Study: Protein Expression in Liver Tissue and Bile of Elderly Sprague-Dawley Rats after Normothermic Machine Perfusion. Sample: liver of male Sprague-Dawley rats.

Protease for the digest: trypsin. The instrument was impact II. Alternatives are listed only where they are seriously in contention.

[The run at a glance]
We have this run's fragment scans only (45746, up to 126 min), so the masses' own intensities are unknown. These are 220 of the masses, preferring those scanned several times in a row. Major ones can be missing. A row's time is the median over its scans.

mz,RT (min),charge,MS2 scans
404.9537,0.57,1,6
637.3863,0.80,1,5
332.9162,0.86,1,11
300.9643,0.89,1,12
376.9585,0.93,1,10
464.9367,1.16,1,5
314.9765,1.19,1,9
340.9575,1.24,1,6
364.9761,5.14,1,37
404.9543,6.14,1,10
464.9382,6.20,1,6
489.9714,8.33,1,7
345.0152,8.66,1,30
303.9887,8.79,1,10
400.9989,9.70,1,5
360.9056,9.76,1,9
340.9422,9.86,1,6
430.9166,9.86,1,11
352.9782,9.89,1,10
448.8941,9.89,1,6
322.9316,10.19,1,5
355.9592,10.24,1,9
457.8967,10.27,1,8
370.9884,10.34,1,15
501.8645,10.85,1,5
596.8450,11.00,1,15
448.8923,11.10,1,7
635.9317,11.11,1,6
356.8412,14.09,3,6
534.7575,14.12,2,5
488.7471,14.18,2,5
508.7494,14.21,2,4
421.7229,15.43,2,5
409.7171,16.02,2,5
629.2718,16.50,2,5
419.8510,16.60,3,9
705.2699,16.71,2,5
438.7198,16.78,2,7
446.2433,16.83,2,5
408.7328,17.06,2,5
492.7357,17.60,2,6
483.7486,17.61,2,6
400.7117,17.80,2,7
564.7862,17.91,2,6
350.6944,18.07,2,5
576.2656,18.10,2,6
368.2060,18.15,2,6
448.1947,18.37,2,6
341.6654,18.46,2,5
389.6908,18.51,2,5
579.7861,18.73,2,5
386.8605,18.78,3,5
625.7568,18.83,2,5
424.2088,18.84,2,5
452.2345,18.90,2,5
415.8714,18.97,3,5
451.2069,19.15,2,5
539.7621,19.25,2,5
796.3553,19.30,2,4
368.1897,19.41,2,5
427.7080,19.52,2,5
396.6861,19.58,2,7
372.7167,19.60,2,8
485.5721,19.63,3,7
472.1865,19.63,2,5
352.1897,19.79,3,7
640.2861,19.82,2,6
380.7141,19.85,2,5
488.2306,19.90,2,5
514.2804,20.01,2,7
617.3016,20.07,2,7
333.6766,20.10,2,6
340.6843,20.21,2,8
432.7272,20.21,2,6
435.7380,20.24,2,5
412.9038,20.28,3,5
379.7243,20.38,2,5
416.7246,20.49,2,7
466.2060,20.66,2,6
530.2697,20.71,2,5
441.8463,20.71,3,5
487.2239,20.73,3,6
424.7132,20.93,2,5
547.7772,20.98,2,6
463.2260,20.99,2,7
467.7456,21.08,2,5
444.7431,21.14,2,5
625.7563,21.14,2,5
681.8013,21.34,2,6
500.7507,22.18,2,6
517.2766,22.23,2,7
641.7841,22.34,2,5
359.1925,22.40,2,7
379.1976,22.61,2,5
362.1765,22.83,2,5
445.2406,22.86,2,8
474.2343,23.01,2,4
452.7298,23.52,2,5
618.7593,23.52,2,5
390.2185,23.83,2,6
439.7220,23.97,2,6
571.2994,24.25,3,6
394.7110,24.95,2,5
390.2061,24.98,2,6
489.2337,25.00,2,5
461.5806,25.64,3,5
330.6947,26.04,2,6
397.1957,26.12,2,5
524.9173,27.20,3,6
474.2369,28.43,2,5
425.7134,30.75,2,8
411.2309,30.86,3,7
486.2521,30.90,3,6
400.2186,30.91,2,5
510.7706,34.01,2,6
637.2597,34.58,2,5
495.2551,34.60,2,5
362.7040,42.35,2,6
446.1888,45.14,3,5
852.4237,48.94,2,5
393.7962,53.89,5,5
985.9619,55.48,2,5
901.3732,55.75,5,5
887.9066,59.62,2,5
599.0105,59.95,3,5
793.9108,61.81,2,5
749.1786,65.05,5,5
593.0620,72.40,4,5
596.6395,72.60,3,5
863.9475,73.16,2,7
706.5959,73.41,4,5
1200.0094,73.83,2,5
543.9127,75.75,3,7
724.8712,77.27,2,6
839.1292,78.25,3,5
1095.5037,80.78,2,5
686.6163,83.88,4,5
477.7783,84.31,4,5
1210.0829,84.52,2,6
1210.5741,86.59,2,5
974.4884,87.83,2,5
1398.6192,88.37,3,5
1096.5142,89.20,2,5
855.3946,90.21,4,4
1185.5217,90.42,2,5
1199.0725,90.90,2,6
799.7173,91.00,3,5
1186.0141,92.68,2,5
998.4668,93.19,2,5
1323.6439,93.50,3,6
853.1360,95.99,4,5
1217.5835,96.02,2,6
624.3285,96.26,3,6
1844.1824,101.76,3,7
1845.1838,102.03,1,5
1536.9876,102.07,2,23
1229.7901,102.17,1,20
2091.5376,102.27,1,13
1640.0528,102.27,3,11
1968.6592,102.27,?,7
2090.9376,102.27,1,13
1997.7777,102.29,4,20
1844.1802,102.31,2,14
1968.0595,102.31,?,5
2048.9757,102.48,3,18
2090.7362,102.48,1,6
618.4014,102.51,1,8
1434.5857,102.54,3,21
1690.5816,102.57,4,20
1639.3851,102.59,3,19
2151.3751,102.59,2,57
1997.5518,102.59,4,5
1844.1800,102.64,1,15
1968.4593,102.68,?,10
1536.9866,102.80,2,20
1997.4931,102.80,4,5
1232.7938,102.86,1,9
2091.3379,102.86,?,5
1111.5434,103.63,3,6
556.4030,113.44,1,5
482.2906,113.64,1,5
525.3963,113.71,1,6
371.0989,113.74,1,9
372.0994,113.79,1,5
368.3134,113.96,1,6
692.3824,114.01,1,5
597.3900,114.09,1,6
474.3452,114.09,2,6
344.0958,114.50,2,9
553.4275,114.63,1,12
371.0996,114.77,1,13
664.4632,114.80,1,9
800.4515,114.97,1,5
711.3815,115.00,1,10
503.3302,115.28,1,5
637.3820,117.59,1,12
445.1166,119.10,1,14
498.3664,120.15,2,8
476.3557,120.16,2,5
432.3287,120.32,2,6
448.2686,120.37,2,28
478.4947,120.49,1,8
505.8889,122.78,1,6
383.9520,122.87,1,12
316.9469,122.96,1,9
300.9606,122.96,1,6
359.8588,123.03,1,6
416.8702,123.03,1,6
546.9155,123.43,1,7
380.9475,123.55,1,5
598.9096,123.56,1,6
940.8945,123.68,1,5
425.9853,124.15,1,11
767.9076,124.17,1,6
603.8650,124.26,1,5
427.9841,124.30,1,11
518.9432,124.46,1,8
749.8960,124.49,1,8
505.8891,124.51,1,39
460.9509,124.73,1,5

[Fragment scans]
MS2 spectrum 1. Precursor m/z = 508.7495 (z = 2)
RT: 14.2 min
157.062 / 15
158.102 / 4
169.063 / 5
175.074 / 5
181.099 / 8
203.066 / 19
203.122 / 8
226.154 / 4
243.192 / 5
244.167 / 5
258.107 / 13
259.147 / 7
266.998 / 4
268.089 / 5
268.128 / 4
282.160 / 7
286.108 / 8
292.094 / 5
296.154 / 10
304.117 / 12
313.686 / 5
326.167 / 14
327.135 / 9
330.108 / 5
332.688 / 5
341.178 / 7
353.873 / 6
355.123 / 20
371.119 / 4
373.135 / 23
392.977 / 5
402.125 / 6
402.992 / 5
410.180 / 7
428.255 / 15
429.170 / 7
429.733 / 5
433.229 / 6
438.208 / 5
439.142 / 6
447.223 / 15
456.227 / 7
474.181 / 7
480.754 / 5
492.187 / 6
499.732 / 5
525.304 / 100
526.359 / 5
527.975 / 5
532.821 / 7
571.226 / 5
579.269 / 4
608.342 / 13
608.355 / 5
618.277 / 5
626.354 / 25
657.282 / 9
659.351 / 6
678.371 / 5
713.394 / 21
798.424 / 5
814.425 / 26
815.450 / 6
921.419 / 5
Interpretation: SDTSTPPSPK, probability 0.99
Assigned peaks:
| m/z | ion |
|---|---|
| 244.167 | y2 |
| 428.255 | y4 |
| 525.304 | y5 |
| 626.354 | y6 |
| 713.394 | y7 |
| 814.425 | y8 |
| 203.066 | b2 |
| 304.117 | b3 |
| 492.187 | b5 |
| 226.154 | y2-18 |
| 608.342 | y6-18 |
| 456.227 | y9-18^2+ |
| 286.108 | b3-18 |
| 373.135 | b4-18 |
| 474.181 | b5-18 |
| 571.226 | b6-18 |
| 175.074 | a2 |

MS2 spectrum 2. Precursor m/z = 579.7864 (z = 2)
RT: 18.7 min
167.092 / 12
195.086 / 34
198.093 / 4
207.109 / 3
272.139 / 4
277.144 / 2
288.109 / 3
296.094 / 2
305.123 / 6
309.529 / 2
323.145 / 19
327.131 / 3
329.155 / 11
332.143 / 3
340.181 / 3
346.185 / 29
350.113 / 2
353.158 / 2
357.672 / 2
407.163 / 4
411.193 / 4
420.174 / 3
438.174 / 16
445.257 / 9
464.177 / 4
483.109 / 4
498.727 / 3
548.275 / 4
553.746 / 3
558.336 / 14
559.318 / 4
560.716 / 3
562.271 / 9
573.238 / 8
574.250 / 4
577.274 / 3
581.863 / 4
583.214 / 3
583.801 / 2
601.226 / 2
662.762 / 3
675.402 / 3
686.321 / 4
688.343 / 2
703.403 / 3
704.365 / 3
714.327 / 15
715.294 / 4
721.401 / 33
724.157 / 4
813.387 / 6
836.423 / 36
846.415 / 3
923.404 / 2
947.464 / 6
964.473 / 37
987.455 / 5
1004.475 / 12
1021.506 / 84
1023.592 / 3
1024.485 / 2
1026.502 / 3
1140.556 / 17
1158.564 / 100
Interpretation: HGQDYLVGNR, probability 0.99
Assigned peaks:
| m/z | ion |
|---|---|
| 346.185 | y3 |
| 445.257 | y4 |
| 558.336 | y5 |
| 721.401 | y6 |
| 836.423 | y7 |
| 964.473 | y8 |
| 1021.506 | y9 |
| 195.086 | b2 |
| 323.145 | b3 |
| 438.174 | b4 |
| 601.226 | b5 |
| 714.327 | b6 |
| 813.387 | b7 |
| 272.139 | y2-17 |
| 329.155 | y3-17 |
| 704.365 | y6-17 |
| 947.464 | y8-17 |
| 1004.475 | y9-17 |
| 167.092 | a2 |
| 573.238 | a5 |
| 686.321 | a6 |
| 1158.564 | precursor |
| 464.177 | int GQDY |

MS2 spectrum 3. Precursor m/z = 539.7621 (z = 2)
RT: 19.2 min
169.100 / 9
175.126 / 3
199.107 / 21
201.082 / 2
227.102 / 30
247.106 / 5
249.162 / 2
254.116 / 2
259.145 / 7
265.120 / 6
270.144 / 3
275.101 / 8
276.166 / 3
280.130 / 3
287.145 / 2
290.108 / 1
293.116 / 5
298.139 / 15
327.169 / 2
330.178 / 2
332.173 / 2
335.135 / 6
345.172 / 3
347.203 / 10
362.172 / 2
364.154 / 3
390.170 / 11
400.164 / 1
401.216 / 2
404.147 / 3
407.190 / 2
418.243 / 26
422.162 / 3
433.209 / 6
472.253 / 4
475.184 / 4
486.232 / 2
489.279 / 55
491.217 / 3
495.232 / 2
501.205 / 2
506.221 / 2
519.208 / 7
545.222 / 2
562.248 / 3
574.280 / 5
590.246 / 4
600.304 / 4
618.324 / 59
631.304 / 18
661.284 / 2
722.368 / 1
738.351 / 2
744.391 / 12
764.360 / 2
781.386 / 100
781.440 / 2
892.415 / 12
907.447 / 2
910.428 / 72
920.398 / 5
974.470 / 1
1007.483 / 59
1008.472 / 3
Interpretation: APEYEAAATR, probability 0.99
Assigned peaks:
| m/z | ion |
|---|---|
| 276.166 | y2 |
| 347.203 | y3 |
| 418.243 | y4 |
| 489.279 | y5 |
| 618.324 | y6 |
| 781.386 | y7 |
| 910.428 | y8 |
| 1007.483 | y9 |
| 169.100 | b2 |
| 298.139 | b3 |
| 590.246 | b5 |
| 661.284 | b6 |
| 259.145 | y2-17 |
| 330.178 | y3-17 |
| 401.216 | y4-17 |
| 472.253 | y5-17 |
| 600.304 | y6-18 |
| 764.360 | y7-17 |
| 892.415 | y8-18 |
| 495.232 | y9-18^2+ |
| 280.130 | b3-18 |
| 270.144 | a3 |
| 562.248 | a5 |
| 199.107 | int PE-28 |
| 227.102 | int PE |
| 265.120 | int EY-28 |
| 275.101 | int EY-18 |
| 293.116 | int EY |
| 519.208 | int PEYE |

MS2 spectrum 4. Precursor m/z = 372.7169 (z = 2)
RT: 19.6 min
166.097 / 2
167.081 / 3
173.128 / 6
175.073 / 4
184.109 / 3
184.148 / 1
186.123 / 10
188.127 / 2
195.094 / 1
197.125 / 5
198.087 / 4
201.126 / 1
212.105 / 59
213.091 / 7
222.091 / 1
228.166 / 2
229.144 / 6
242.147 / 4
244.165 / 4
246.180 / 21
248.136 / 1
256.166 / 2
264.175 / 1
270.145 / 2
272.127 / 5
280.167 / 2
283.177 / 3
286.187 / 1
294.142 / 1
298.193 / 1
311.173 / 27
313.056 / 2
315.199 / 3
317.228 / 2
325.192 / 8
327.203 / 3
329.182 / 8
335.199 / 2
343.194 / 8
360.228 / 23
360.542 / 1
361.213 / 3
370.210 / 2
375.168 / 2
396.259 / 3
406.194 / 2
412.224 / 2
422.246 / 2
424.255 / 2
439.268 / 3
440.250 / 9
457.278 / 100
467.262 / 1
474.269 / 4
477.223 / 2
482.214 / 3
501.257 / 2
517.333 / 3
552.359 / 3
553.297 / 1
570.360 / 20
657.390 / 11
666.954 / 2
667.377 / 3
Interpretation: SSLPNVK, probability 0.99
Assigned peaks:
| m/z | ion |
|---|---|
| 246.180 | y2 |
| 360.228 | y3 |
| 457.278 | y4 |
| 229.144 | y4^2+ |
| 570.360 | y5 |
| 657.390 | y6 |
| 175.073 | b2 |
| 343.194 | y3-17 |
| 439.268 | y4-18 |
| 440.250 | y4-17 |
| 270.145 | b3-18 |
| 184.109 | int PN-28 |
| 212.105 | int PN |
| 311.173 | int PNV |
| 424.255 | int LPNV |

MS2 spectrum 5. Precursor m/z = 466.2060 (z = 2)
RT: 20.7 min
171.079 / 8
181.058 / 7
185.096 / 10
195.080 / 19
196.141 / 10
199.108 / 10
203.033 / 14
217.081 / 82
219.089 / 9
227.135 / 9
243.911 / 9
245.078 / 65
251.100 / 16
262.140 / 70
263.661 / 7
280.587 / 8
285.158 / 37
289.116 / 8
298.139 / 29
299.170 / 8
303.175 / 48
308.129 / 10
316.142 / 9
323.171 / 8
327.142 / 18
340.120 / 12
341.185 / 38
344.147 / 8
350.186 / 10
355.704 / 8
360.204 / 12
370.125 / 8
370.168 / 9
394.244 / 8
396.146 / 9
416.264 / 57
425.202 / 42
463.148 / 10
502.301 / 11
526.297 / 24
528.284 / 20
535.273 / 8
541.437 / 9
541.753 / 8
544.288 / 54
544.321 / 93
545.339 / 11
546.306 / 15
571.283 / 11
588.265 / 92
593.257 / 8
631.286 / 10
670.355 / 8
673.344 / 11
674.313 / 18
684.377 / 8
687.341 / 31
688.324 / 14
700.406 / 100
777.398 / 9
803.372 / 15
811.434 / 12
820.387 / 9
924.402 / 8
Interpretation: DEVYYDK, probability 0.90
Assigned peaks:
| m/z | ion |
|---|---|
| 262.140 | y2 |
| 425.202 | y3 |
| 588.265 | y4 |
| 687.341 | y5 |
| 245.078 | b2 |
| 344.147 | b3 |
| 217.081 | a2 |

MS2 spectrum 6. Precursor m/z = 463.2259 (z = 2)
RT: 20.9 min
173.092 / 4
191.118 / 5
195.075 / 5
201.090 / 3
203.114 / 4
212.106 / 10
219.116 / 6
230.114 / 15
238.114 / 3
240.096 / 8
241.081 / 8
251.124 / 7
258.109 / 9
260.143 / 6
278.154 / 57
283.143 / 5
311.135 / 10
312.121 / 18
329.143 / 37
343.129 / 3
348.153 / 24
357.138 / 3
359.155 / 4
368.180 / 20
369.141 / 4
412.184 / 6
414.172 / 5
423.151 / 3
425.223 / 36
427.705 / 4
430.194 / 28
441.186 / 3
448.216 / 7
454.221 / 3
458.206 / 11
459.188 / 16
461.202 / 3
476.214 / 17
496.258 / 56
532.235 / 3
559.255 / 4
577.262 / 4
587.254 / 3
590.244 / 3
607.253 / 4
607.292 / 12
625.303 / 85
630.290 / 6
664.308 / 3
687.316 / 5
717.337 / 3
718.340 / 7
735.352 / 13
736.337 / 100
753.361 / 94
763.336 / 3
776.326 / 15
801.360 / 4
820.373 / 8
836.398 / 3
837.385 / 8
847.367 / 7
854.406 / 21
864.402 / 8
Interpretation: ATQEAFMK, probability 0.99
Assigned peaks:
| m/z | ion |
|---|---|
| 278.154 | y2 |
| 425.223 | y3 |
| 496.258 | y4 |
| 625.303 | y5 |
| 753.361 | y6 |
| 854.406 | y7 |
| 427.705 | y7^2+ |
| 173.092 | b2 |
| 430.194 | b4 |
| 260.143 | y2-18 |
| 607.292 | y5-18 |
| 735.352 | y6-18 |
| 736.337 | y6-17 |
| 368.180 | y6-18^2+ |
| 836.398 | y7-18 |
| 837.385 | y7-17 |
| 283.143 | b3-18 |
| 412.184 | b4-18 |
| 630.290 | b6-18 |
| 454.221 | precursor-18^2+ |
| 230.114 | int TQ |
| 240.096 | int QE-18 |
| 258.109 | int QE |
| 348.153 | int EAF |
| 359.155 | int TQE |
| 476.214 | int QEAF |

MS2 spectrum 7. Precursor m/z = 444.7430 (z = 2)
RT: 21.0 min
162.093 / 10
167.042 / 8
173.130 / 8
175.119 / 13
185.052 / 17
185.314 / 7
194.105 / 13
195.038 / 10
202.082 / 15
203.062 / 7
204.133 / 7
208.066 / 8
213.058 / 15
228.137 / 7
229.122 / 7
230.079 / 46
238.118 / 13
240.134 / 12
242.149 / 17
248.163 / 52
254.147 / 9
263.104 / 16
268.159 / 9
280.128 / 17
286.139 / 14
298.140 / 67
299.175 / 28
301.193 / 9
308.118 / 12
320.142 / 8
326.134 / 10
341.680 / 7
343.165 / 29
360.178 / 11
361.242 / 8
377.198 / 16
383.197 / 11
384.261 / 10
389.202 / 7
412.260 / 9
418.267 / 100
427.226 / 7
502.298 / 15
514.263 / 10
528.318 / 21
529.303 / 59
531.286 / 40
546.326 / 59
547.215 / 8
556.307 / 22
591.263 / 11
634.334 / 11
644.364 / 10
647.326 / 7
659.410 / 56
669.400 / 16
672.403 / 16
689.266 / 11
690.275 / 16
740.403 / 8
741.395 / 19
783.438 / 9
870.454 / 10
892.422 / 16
Interpretation: DNIQGITK, probability 0.99
Assigned peaks:
| m/z | ion |
|---|---|
| 248.163 | y2 |
| 361.242 | y3 |
| 418.267 | y4 |
| 546.326 | y5 |
| 659.410 | y6 |
| 230.079 | b2 |
| 343.165 | b3 |
| 528.318 | y5-18 |
| 529.303 | y5-17 |
| 326.134 | b3-17 |
| 202.082 | a2 |
| 299.175 | int IQG |
| 412.260 | int IQGI |

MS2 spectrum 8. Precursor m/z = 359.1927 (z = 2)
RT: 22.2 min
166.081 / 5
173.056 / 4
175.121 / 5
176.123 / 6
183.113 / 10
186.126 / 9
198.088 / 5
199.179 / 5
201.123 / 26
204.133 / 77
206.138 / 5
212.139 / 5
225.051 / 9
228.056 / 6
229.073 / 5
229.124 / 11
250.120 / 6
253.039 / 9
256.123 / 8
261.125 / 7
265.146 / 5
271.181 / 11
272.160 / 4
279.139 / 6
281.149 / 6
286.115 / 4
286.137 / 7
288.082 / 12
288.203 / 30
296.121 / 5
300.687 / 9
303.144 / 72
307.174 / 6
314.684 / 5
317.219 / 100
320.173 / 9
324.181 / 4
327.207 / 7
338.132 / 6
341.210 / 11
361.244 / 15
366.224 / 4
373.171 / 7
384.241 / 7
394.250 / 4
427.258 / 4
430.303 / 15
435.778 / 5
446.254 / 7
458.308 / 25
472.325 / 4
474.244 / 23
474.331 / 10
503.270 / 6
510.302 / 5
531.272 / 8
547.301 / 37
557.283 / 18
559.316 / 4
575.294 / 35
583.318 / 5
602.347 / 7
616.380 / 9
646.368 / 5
Interpretation: DGDILGK, probability 0.95
Assigned peaks:
| m/z | ion |
|---|---|
| 204.133 | y2 |
| 317.219 | y3 |
| 430.303 | y4 |
| 602.347 | y6 |
| 173.056 | b2 |
| 288.082 | b3 |
| 186.126 | y2-18 |
| 286.137 | int GDI |

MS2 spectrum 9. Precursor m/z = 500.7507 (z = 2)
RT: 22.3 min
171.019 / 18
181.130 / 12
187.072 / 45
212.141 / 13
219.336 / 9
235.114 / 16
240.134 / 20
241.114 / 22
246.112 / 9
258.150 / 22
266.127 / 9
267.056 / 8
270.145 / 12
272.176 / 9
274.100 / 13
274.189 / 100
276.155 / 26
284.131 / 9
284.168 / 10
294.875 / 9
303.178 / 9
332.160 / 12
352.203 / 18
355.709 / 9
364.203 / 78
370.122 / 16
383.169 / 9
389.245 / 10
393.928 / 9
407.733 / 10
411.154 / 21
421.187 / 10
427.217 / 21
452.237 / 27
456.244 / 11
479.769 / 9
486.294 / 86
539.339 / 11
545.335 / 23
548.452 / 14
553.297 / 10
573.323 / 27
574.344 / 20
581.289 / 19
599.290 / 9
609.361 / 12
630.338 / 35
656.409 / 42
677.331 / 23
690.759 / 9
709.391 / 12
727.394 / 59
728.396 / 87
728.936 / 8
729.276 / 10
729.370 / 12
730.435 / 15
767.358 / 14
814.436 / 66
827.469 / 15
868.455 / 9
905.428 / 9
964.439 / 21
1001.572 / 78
Interpretation: DASPGSPLEK, probability 0.99
Assigned peaks:
| m/z | ion |
|---|---|
| 276.155 | y2 |
| 389.245 | y3 |
| 486.294 | y4 |
| 573.323 | y5 |
| 630.338 | y6 |
| 727.394 | y7 |
| 364.203 | y7^2+ |
| 814.436 | y8 |
| 187.072 | b2 |
| 274.100 | b3 |
| 258.150 | y2-18 |
| 709.391 | y7-18 |
| 868.455 | y9-17 |
| 246.112 | a3 |
| 427.217 | int SPLE |
| 581.289 | int PGSPLE |

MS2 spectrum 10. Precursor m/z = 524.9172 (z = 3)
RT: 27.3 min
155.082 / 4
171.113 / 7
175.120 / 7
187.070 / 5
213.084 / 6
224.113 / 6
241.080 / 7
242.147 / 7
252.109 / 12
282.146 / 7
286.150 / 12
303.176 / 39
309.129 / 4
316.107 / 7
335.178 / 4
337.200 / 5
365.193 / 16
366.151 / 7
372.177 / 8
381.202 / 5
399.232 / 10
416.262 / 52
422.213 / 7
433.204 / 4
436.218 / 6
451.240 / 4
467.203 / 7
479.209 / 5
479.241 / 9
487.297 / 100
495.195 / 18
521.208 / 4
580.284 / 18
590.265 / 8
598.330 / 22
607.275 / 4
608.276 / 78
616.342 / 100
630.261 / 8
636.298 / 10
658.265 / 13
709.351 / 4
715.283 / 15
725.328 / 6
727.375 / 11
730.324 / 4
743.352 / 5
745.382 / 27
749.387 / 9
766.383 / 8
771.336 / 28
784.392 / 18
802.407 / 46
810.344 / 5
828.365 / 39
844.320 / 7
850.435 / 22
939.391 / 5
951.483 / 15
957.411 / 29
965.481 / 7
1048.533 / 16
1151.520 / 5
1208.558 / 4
Interpretation: IGGHGGEYGEEALQR, probability 0.99
Assigned peaks:
| m/z | ion |
|---|---|
| 175.120 | y1 |
| 303.176 | y2 |
| 416.262 | y3 |
| 487.297 | y4 |
| 616.342 | y5 |
| 745.382 | y6 |
| 802.407 | y7 |
| 965.481 | y8 |
| 1151.520 | y10 |
| 1208.558 | y11 |
| 730.324 | y14^2+ |
| 171.113 | b2 |
| 365.193 | b4 |
| 422.213 | b5 |
| 479.241 | b6 |
| 608.276 | b7 |
| 771.336 | b8 |
| 828.365 | b9 |
| 957.411 | b10 |
| 479.209 | b10^2+ |
| 286.150 | y2-17 |
| 399.232 | y3-17 |
| 598.330 | y5-18 |
| 727.375 | y6-18 |
| 784.392 | y7-18 |
| 590.265 | b7-18 |
| 810.344 | b9-18 |
| 939.391 | b10-18 |
| 337.200 | a4 |
| 451.240 | a6 |
| 580.284 | a7 |
| 743.352 | a8 |
| 187.070 | int GE |
| 252.109 | int GGH |
| 309.129 | int GGHG |

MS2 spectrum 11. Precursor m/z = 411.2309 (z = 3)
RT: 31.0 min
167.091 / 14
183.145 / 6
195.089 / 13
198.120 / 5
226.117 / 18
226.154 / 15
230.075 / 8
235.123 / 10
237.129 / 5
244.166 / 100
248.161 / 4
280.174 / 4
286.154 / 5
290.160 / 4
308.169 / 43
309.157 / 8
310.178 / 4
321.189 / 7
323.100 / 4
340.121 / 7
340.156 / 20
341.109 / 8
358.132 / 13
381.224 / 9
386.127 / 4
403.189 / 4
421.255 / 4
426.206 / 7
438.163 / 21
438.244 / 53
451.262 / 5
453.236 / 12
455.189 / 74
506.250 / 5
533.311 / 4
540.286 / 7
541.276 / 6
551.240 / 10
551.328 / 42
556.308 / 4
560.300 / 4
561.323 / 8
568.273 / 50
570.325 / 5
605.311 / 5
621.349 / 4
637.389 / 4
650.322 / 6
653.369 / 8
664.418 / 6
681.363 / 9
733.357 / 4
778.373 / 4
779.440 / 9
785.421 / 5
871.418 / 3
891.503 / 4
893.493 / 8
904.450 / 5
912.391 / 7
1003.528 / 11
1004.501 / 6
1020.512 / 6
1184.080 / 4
Interpretation: LPQNDLLGHPK, probability 0.45 or LPQNDILGHPK, probability 0.45 or IPQNDLLGHPK, probability 0.05
The sequence fits with Ile and with Leu.
Assigned peaks, assuming the first:
| m/z | ion |
|---|---|
| 244.166 | y2 |
| 381.224 | y3 |
| 438.244 | y4 |
| 551.328 | y5 |
| 664.418 | y6 |
| 779.440 | y7 |
| 893.493 | y8 |
| 568.273 | b5 |
| 681.363 | b6 |
| 226.154 | y2-18 |
| 1003.528 | y9-18 |
| 1004.501 | y9-17 |
| 321.189 | b3-18 |
| 551.240 | b5-17 |
| 167.091 | int GH-28 |
| 195.089 | int GH |
| 226.117 | int PQ |
| 230.075 | int ND |
| 421.255 | int LLGH |
| 455.189 | int PQND |

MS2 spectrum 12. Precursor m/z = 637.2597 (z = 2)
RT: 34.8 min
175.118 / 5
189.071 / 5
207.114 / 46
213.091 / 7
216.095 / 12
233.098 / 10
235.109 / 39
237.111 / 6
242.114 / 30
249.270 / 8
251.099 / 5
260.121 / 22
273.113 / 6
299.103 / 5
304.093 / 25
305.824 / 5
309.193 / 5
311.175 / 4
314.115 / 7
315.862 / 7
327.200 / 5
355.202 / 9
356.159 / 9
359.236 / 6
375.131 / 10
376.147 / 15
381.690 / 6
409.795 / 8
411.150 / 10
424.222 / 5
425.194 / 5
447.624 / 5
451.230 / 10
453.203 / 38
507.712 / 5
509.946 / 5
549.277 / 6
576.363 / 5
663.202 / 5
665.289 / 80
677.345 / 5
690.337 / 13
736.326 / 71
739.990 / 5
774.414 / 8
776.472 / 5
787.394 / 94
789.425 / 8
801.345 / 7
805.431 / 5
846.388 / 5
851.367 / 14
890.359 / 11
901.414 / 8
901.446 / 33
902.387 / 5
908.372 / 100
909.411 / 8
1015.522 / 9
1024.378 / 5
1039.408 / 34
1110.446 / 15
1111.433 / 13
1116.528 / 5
Interpretation: YAMGDAPDYDR, probability 0.99
Assigned peaks:
| m/z | ion |
|---|---|
| 175.118 | y1 |
| 453.203 | y3 |
| 665.289 | y5 |
| 736.326 | y6 |
| 851.367 | y7 |
| 908.372 | y8 |
| 1039.408 | y9 |
| 1110.446 | y10 |
| 235.109 | b2 |
| 890.359 | y8-18 |
| 207.114 | a2 |
| 189.071 | int MG |
| 304.093 | int MGD |
| 375.131 | int AMGD |
| 376.147 | int PDY |

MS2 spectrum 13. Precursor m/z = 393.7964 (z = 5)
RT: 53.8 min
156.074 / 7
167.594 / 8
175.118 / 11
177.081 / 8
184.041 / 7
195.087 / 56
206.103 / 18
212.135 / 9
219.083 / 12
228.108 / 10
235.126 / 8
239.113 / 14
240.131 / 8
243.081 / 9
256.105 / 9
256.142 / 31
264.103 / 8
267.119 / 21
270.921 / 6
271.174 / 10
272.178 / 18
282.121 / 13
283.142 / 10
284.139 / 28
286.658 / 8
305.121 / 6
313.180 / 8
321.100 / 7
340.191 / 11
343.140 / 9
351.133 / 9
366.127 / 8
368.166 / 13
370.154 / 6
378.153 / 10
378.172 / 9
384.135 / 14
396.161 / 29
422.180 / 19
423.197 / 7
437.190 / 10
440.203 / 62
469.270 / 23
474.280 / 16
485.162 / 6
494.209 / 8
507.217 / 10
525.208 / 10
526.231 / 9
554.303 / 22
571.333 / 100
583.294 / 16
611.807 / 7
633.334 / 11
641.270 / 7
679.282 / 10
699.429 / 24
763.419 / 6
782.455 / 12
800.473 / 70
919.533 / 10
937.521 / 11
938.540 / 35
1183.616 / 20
Interpretation: HGSWGSGLDMHTKPWIR, probability 0.99
Assigned peaks:
| m/z | ion |
|---|---|
| 175.118 | y1 |
| 474.280 | y3 |
| 571.333 | y4 |
| 699.429 | y5 |
| 800.473 | y6 |
| 469.270 | y7^2+ |
| 313.180 | y7^3+ |
| 195.087 | b2 |
| 282.121 | b3 |
| 271.174 | y2-17 |
| 554.303 | y4-17 |
| 782.455 | y6-18 |
| 919.533 | y7-18 |
| 583.294 | y9-18^2+ |
| 239.113 | int HT |
| 256.142 | int PW-28 |
| 284.139 | int PW |
| 370.154 | int MHT |
| 384.135 | int DMH |

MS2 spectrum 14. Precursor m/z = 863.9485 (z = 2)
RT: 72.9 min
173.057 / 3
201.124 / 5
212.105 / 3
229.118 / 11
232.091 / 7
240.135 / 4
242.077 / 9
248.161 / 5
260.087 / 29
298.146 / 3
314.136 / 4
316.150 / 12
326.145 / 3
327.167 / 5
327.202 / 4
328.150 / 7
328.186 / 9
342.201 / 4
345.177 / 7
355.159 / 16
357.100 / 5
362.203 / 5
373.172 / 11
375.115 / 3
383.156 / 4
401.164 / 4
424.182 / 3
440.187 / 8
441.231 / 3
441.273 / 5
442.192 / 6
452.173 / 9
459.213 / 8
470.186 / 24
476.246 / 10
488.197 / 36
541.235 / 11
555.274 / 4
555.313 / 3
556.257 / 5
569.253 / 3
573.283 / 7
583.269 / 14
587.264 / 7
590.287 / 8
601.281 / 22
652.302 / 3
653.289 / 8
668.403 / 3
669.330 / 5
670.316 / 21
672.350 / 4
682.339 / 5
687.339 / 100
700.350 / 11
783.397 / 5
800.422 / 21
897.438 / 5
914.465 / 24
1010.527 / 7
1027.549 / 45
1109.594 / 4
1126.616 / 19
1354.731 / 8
Interpretation: DGSIDLVINLPNNNTK, probability 0.99
Assigned peaks:
| m/z | ion |
|---|---|
| 248.161 | y2 |
| 362.203 | y3 |
| 476.246 | y4 |
| 590.287 | y5 |
| 687.339 | y6 |
| 800.422 | y7 |
| 914.465 | y8 |
| 1027.549 | y9 |
| 1126.616 | y10 |
| 1354.731 | y12 |
| 173.057 | b2 |
| 260.087 | b3 |
| 373.172 | b4 |
| 488.197 | b5 |
| 601.281 | b6 |
| 700.350 | b7 |
| 345.177 | y3-17 |
| 459.213 | y4-17 |
| 669.330 | y6-18 |
| 670.316 | y6-17 |
| 783.397 | y7-17 |
| 897.438 | y8-17 |
| 1010.527 | y9-17 |
| 1109.594 | y10-17 |
| 242.077 | b3-18 |
| 355.159 | b4-18 |
| 470.186 | b5-18 |
| 583.269 | b6-18 |
| 682.339 | b7-18 |
| 232.091 | a3 |
| 573.283 | a6 |
| 672.350 | a7 |
| 201.124 | int SI |
| 229.118 | int ID |
| 316.150 | int SID |
| 326.145 | int PNN |
| 327.202 | int VIN |
| 328.186 | int DLV |
| 342.201 | int IDL |
| 440.187 | int PNNN |
| 541.235 | int PNNNT |

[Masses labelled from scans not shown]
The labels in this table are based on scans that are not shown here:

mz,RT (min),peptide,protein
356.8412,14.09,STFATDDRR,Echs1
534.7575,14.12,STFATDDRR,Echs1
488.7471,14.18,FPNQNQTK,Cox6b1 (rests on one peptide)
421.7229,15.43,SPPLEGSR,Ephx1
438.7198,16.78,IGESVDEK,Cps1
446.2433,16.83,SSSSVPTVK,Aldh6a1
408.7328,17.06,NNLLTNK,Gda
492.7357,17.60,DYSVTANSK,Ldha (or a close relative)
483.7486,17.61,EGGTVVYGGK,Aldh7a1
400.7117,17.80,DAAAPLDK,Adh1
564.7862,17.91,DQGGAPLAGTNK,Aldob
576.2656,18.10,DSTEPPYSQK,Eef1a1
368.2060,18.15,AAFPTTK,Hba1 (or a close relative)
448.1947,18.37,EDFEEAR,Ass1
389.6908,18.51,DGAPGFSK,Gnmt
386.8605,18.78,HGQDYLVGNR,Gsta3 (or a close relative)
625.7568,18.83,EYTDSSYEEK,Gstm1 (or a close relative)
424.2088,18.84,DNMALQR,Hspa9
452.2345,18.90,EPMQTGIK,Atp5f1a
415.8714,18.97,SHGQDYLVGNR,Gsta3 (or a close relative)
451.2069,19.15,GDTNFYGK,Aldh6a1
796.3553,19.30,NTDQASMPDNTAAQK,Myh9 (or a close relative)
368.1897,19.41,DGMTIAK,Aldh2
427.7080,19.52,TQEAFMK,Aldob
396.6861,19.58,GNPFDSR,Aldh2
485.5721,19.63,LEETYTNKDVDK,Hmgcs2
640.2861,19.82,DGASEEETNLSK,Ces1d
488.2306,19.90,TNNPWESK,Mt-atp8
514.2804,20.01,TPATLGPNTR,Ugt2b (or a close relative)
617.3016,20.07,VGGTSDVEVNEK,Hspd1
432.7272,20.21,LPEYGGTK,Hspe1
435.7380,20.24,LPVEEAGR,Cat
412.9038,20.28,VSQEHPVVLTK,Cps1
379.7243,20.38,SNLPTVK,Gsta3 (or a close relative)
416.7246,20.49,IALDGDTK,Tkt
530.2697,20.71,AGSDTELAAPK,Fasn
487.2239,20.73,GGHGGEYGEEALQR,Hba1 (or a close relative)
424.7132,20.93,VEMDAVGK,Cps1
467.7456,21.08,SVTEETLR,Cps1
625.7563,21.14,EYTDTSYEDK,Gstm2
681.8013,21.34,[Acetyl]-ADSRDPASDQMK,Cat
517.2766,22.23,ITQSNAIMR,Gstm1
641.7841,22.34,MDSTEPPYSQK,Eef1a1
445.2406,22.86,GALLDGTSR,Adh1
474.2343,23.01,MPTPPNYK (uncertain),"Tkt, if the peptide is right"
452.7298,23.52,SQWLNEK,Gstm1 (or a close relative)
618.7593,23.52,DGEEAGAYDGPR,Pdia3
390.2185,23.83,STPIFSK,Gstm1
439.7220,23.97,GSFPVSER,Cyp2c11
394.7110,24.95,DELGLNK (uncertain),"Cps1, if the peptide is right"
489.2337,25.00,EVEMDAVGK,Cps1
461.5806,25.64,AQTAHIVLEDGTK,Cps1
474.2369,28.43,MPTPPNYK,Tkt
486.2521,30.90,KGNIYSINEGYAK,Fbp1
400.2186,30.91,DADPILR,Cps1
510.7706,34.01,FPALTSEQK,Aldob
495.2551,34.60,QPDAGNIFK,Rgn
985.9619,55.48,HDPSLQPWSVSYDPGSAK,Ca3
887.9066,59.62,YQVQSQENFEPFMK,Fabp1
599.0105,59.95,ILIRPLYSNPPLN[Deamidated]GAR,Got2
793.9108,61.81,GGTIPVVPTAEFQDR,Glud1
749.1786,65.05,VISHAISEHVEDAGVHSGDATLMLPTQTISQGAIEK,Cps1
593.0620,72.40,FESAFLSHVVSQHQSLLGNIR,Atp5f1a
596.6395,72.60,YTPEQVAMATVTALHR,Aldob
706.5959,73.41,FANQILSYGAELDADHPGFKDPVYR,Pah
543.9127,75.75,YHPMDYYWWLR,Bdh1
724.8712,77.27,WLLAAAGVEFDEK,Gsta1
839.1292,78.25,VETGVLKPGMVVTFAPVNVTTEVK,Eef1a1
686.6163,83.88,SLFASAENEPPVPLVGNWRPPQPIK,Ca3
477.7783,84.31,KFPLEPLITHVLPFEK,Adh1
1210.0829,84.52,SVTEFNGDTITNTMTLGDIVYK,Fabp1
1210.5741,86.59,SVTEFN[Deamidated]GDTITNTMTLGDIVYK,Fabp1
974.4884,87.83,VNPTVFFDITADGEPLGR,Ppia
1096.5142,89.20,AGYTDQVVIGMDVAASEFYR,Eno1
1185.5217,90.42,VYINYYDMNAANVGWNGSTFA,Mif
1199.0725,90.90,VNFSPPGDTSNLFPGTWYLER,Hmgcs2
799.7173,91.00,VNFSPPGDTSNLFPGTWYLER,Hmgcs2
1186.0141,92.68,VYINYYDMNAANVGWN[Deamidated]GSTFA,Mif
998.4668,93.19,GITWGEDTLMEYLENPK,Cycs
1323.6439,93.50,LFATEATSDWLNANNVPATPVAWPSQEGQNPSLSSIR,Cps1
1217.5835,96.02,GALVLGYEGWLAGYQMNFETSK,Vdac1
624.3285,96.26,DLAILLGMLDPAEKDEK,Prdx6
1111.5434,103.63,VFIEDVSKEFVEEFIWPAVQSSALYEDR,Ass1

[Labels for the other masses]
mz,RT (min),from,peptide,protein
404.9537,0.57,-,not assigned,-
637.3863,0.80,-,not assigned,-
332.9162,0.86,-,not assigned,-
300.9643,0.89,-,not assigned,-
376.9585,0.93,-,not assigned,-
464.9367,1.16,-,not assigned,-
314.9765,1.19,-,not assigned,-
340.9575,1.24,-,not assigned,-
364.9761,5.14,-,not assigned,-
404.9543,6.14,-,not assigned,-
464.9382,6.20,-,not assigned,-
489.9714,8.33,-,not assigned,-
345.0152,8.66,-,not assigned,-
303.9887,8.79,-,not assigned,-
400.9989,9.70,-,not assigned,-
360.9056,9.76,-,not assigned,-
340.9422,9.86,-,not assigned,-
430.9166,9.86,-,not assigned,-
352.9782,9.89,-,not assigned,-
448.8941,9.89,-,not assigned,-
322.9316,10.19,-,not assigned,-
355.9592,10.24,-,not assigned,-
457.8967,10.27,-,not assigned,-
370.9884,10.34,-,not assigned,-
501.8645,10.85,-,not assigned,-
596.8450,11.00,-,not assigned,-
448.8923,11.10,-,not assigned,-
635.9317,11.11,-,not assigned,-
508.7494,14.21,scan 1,SDTSTPPSPK,Canx
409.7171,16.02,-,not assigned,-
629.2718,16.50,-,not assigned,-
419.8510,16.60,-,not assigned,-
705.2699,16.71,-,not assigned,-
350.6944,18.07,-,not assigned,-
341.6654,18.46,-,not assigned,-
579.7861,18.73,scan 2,HGQDYLVGNR,Gsta3 (or a close relative)
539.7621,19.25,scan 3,APEYEAAATR,Pdia3
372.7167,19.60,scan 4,SSLPNVK,Gsta2 (or a close relative)
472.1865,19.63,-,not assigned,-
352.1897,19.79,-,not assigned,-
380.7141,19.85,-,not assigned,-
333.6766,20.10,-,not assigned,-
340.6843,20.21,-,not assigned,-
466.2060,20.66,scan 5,DEVYYDK,Hsd11b1
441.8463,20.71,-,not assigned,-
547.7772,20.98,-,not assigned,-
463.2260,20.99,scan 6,ATQEAFMK,Aldob
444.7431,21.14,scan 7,DNIQGITK,H4c2
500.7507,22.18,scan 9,DASPGSPLEK,Hmgcs2
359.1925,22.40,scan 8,DGDILGK,Hspe1
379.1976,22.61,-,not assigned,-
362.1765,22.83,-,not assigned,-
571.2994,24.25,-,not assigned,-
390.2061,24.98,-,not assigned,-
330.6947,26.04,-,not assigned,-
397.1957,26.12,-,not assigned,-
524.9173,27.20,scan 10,IGGHGGEYGEEALQR,Hba1 (or a close relative)
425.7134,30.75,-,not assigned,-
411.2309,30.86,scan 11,LPQNDLLGHPK (I or L uncertain),Ugt2b (or a close relative)
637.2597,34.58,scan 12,YAMGDAPDYDR,Gstm1
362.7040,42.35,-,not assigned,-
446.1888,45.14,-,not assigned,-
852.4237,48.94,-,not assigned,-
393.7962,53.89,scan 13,HGSWGSGLDMHTKPWIR,Bhmt
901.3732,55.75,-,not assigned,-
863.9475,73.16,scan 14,DGSIDLVINLPNNNTK,Cps1
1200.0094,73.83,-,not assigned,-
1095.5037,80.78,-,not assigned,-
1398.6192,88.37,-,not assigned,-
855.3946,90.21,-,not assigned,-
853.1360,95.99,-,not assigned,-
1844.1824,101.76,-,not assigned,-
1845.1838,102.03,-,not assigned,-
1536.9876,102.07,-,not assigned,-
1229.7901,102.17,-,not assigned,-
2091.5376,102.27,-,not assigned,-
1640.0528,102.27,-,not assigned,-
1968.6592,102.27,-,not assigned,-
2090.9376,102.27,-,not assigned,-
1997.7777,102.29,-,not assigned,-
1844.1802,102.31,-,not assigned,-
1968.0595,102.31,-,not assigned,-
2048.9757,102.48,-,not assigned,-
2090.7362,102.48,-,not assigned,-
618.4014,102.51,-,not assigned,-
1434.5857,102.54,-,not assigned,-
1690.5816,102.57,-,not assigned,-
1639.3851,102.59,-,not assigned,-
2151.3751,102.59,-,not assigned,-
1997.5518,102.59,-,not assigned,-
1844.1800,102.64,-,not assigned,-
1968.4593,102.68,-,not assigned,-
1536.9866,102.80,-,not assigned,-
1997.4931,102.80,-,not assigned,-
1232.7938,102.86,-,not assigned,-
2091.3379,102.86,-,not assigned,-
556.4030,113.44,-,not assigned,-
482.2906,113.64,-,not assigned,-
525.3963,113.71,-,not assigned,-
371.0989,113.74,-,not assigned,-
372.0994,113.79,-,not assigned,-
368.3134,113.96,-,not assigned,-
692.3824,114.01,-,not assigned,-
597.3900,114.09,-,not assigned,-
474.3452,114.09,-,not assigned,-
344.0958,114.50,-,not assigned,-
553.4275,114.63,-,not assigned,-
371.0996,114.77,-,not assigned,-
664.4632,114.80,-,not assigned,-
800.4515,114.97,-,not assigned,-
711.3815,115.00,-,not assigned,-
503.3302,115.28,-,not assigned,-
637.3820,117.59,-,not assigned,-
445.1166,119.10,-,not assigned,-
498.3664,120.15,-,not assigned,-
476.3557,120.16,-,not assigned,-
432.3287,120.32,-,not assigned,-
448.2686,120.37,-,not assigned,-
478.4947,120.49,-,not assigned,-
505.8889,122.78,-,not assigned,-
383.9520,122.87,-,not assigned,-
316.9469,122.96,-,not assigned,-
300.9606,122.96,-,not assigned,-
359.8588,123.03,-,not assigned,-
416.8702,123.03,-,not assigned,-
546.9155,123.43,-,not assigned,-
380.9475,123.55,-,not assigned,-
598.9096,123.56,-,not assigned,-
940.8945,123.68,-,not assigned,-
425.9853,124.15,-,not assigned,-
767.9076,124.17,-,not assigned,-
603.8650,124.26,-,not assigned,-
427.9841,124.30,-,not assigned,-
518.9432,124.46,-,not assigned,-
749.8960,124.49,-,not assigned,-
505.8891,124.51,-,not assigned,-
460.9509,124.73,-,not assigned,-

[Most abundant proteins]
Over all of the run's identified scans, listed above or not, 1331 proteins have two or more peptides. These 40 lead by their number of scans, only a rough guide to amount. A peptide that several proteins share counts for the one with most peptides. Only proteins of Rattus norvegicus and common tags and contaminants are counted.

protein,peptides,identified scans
"Carbamoyl-phosphate synthase [ammonia], mitochondrial (Cps1, P07756)",162,444
"Argininosuccinate synthase (Ass1, P09034)",37,134
"ATP synthase F(1) complex catalytic subunit beta, mitochondrial (Atp5f1b, P10719)",50,118
"Catalase (Cat, P04762)",44,112
"Betaine--homocysteine S-methyltransferase 1 (Bhmt, O09171)",39,110
"Fatty acid synthase (Fasn, P12785)",63,102
"Fructose-bisphosphate aldolase B (Aldob, P00884)",28,99
"Fumarylacetoacetase (Fah, P25093)",27,98
"60 kDa heat shock protein, mitochondrial (Hspd1, P63039)",43,95
"Cytosolic 10-formyltetrahydrofolate dehydrogenase (Aldh1l1, P28037)",51,94
"Hydroxymethylglutaryl-CoA synthase, mitochondrial (Hmgcs2, P22791)",40,94
"Glutathione S-transferase Mu 2 (Gstm2, P08010)",38,94
"ATP synthase F(1) complex subunit alpha, mitochondrial (Atp5f1a, P15999)",38,93
"Glutamate dehydrogenase 1, mitochondrial (Glud1, P10860)",35,89
"Glutathione S-transferase Mu 1 (Gstm1, P04905)",33,86
"Actin, cytoplasmic 2 (Actg1, P63259) (or a close relative)",31,84
"Methylmalonate-semialdehyde/malonate-semialdehyde dehydrogenase [acylating], mitochondrial (Aldh6a1, Q02253)",37,82
"UDP-glucuronosyltransferase 2B2 (Ugt2b, P08541)",30,82
"Keratin, type II cytoskeletal 8 (Krt8, Q10758)",44,81
"Myosin-9 (Myh9, Q62812)",54,80
"Glycogen phosphorylase, liver form (Pygl, P09811)",42,78
"Glutathione S-transferase alpha-3 (Gsta3, P04904)",22,77
"Aldehyde dehydrogenase, mitochondrial (Aldh2, P11884)",39,75
"Heat shock cognate 71 kDa protein (Hspa8, P63018)",34,75
"Carbonic anhydrase 3 (Ca3, P14141)",25,75
"Keratin, type I cytoskeletal 18 (Krt18, Q5BJY9)",38,72
"Pyruvate carboxylase, mitochondrial (Pc, P52873)",36,72
"Ornithine transcarbamylase, mitochondrial (Otc, P00481)",31,70
"Dimethylglycine dehydrogenase, mitochondrial (Dmgdh, Q63342)",43,69
"Hemoglobin subunit beta-1 (Hbb, P02091)",26,65
"Cytochrome P450 2D26 (Cyp2d26, P10634)",30,63
"Glyceraldehyde-3-phosphate dehydrogenase (Gapdh, P04797)",29,63
"Long-chain-fatty-acid--CoA ligase 1 (Acsl1, P18163)",37,62
"Endoplasmic reticulum chaperone BiP (Hspa5, P06761)",28,62
"Triokinase/FMN cyclase (Tkfc, Q4KLZ6)",36,61
"Transketolase (Tkt, P50137)",30,61
"Delta-1-pyrroline-5-carboxylate dehydrogenase, mitochondrial (Aldh4a1, P0C2X9)",31,60
"Alpha-enolase (Eno1, P04764)",26,60
"Aspartate aminotransferase, mitochondrial (Got2, P00507)",27,59
"Elongation factor 1-alpha 1 (Eef1a1, P62630)",22,59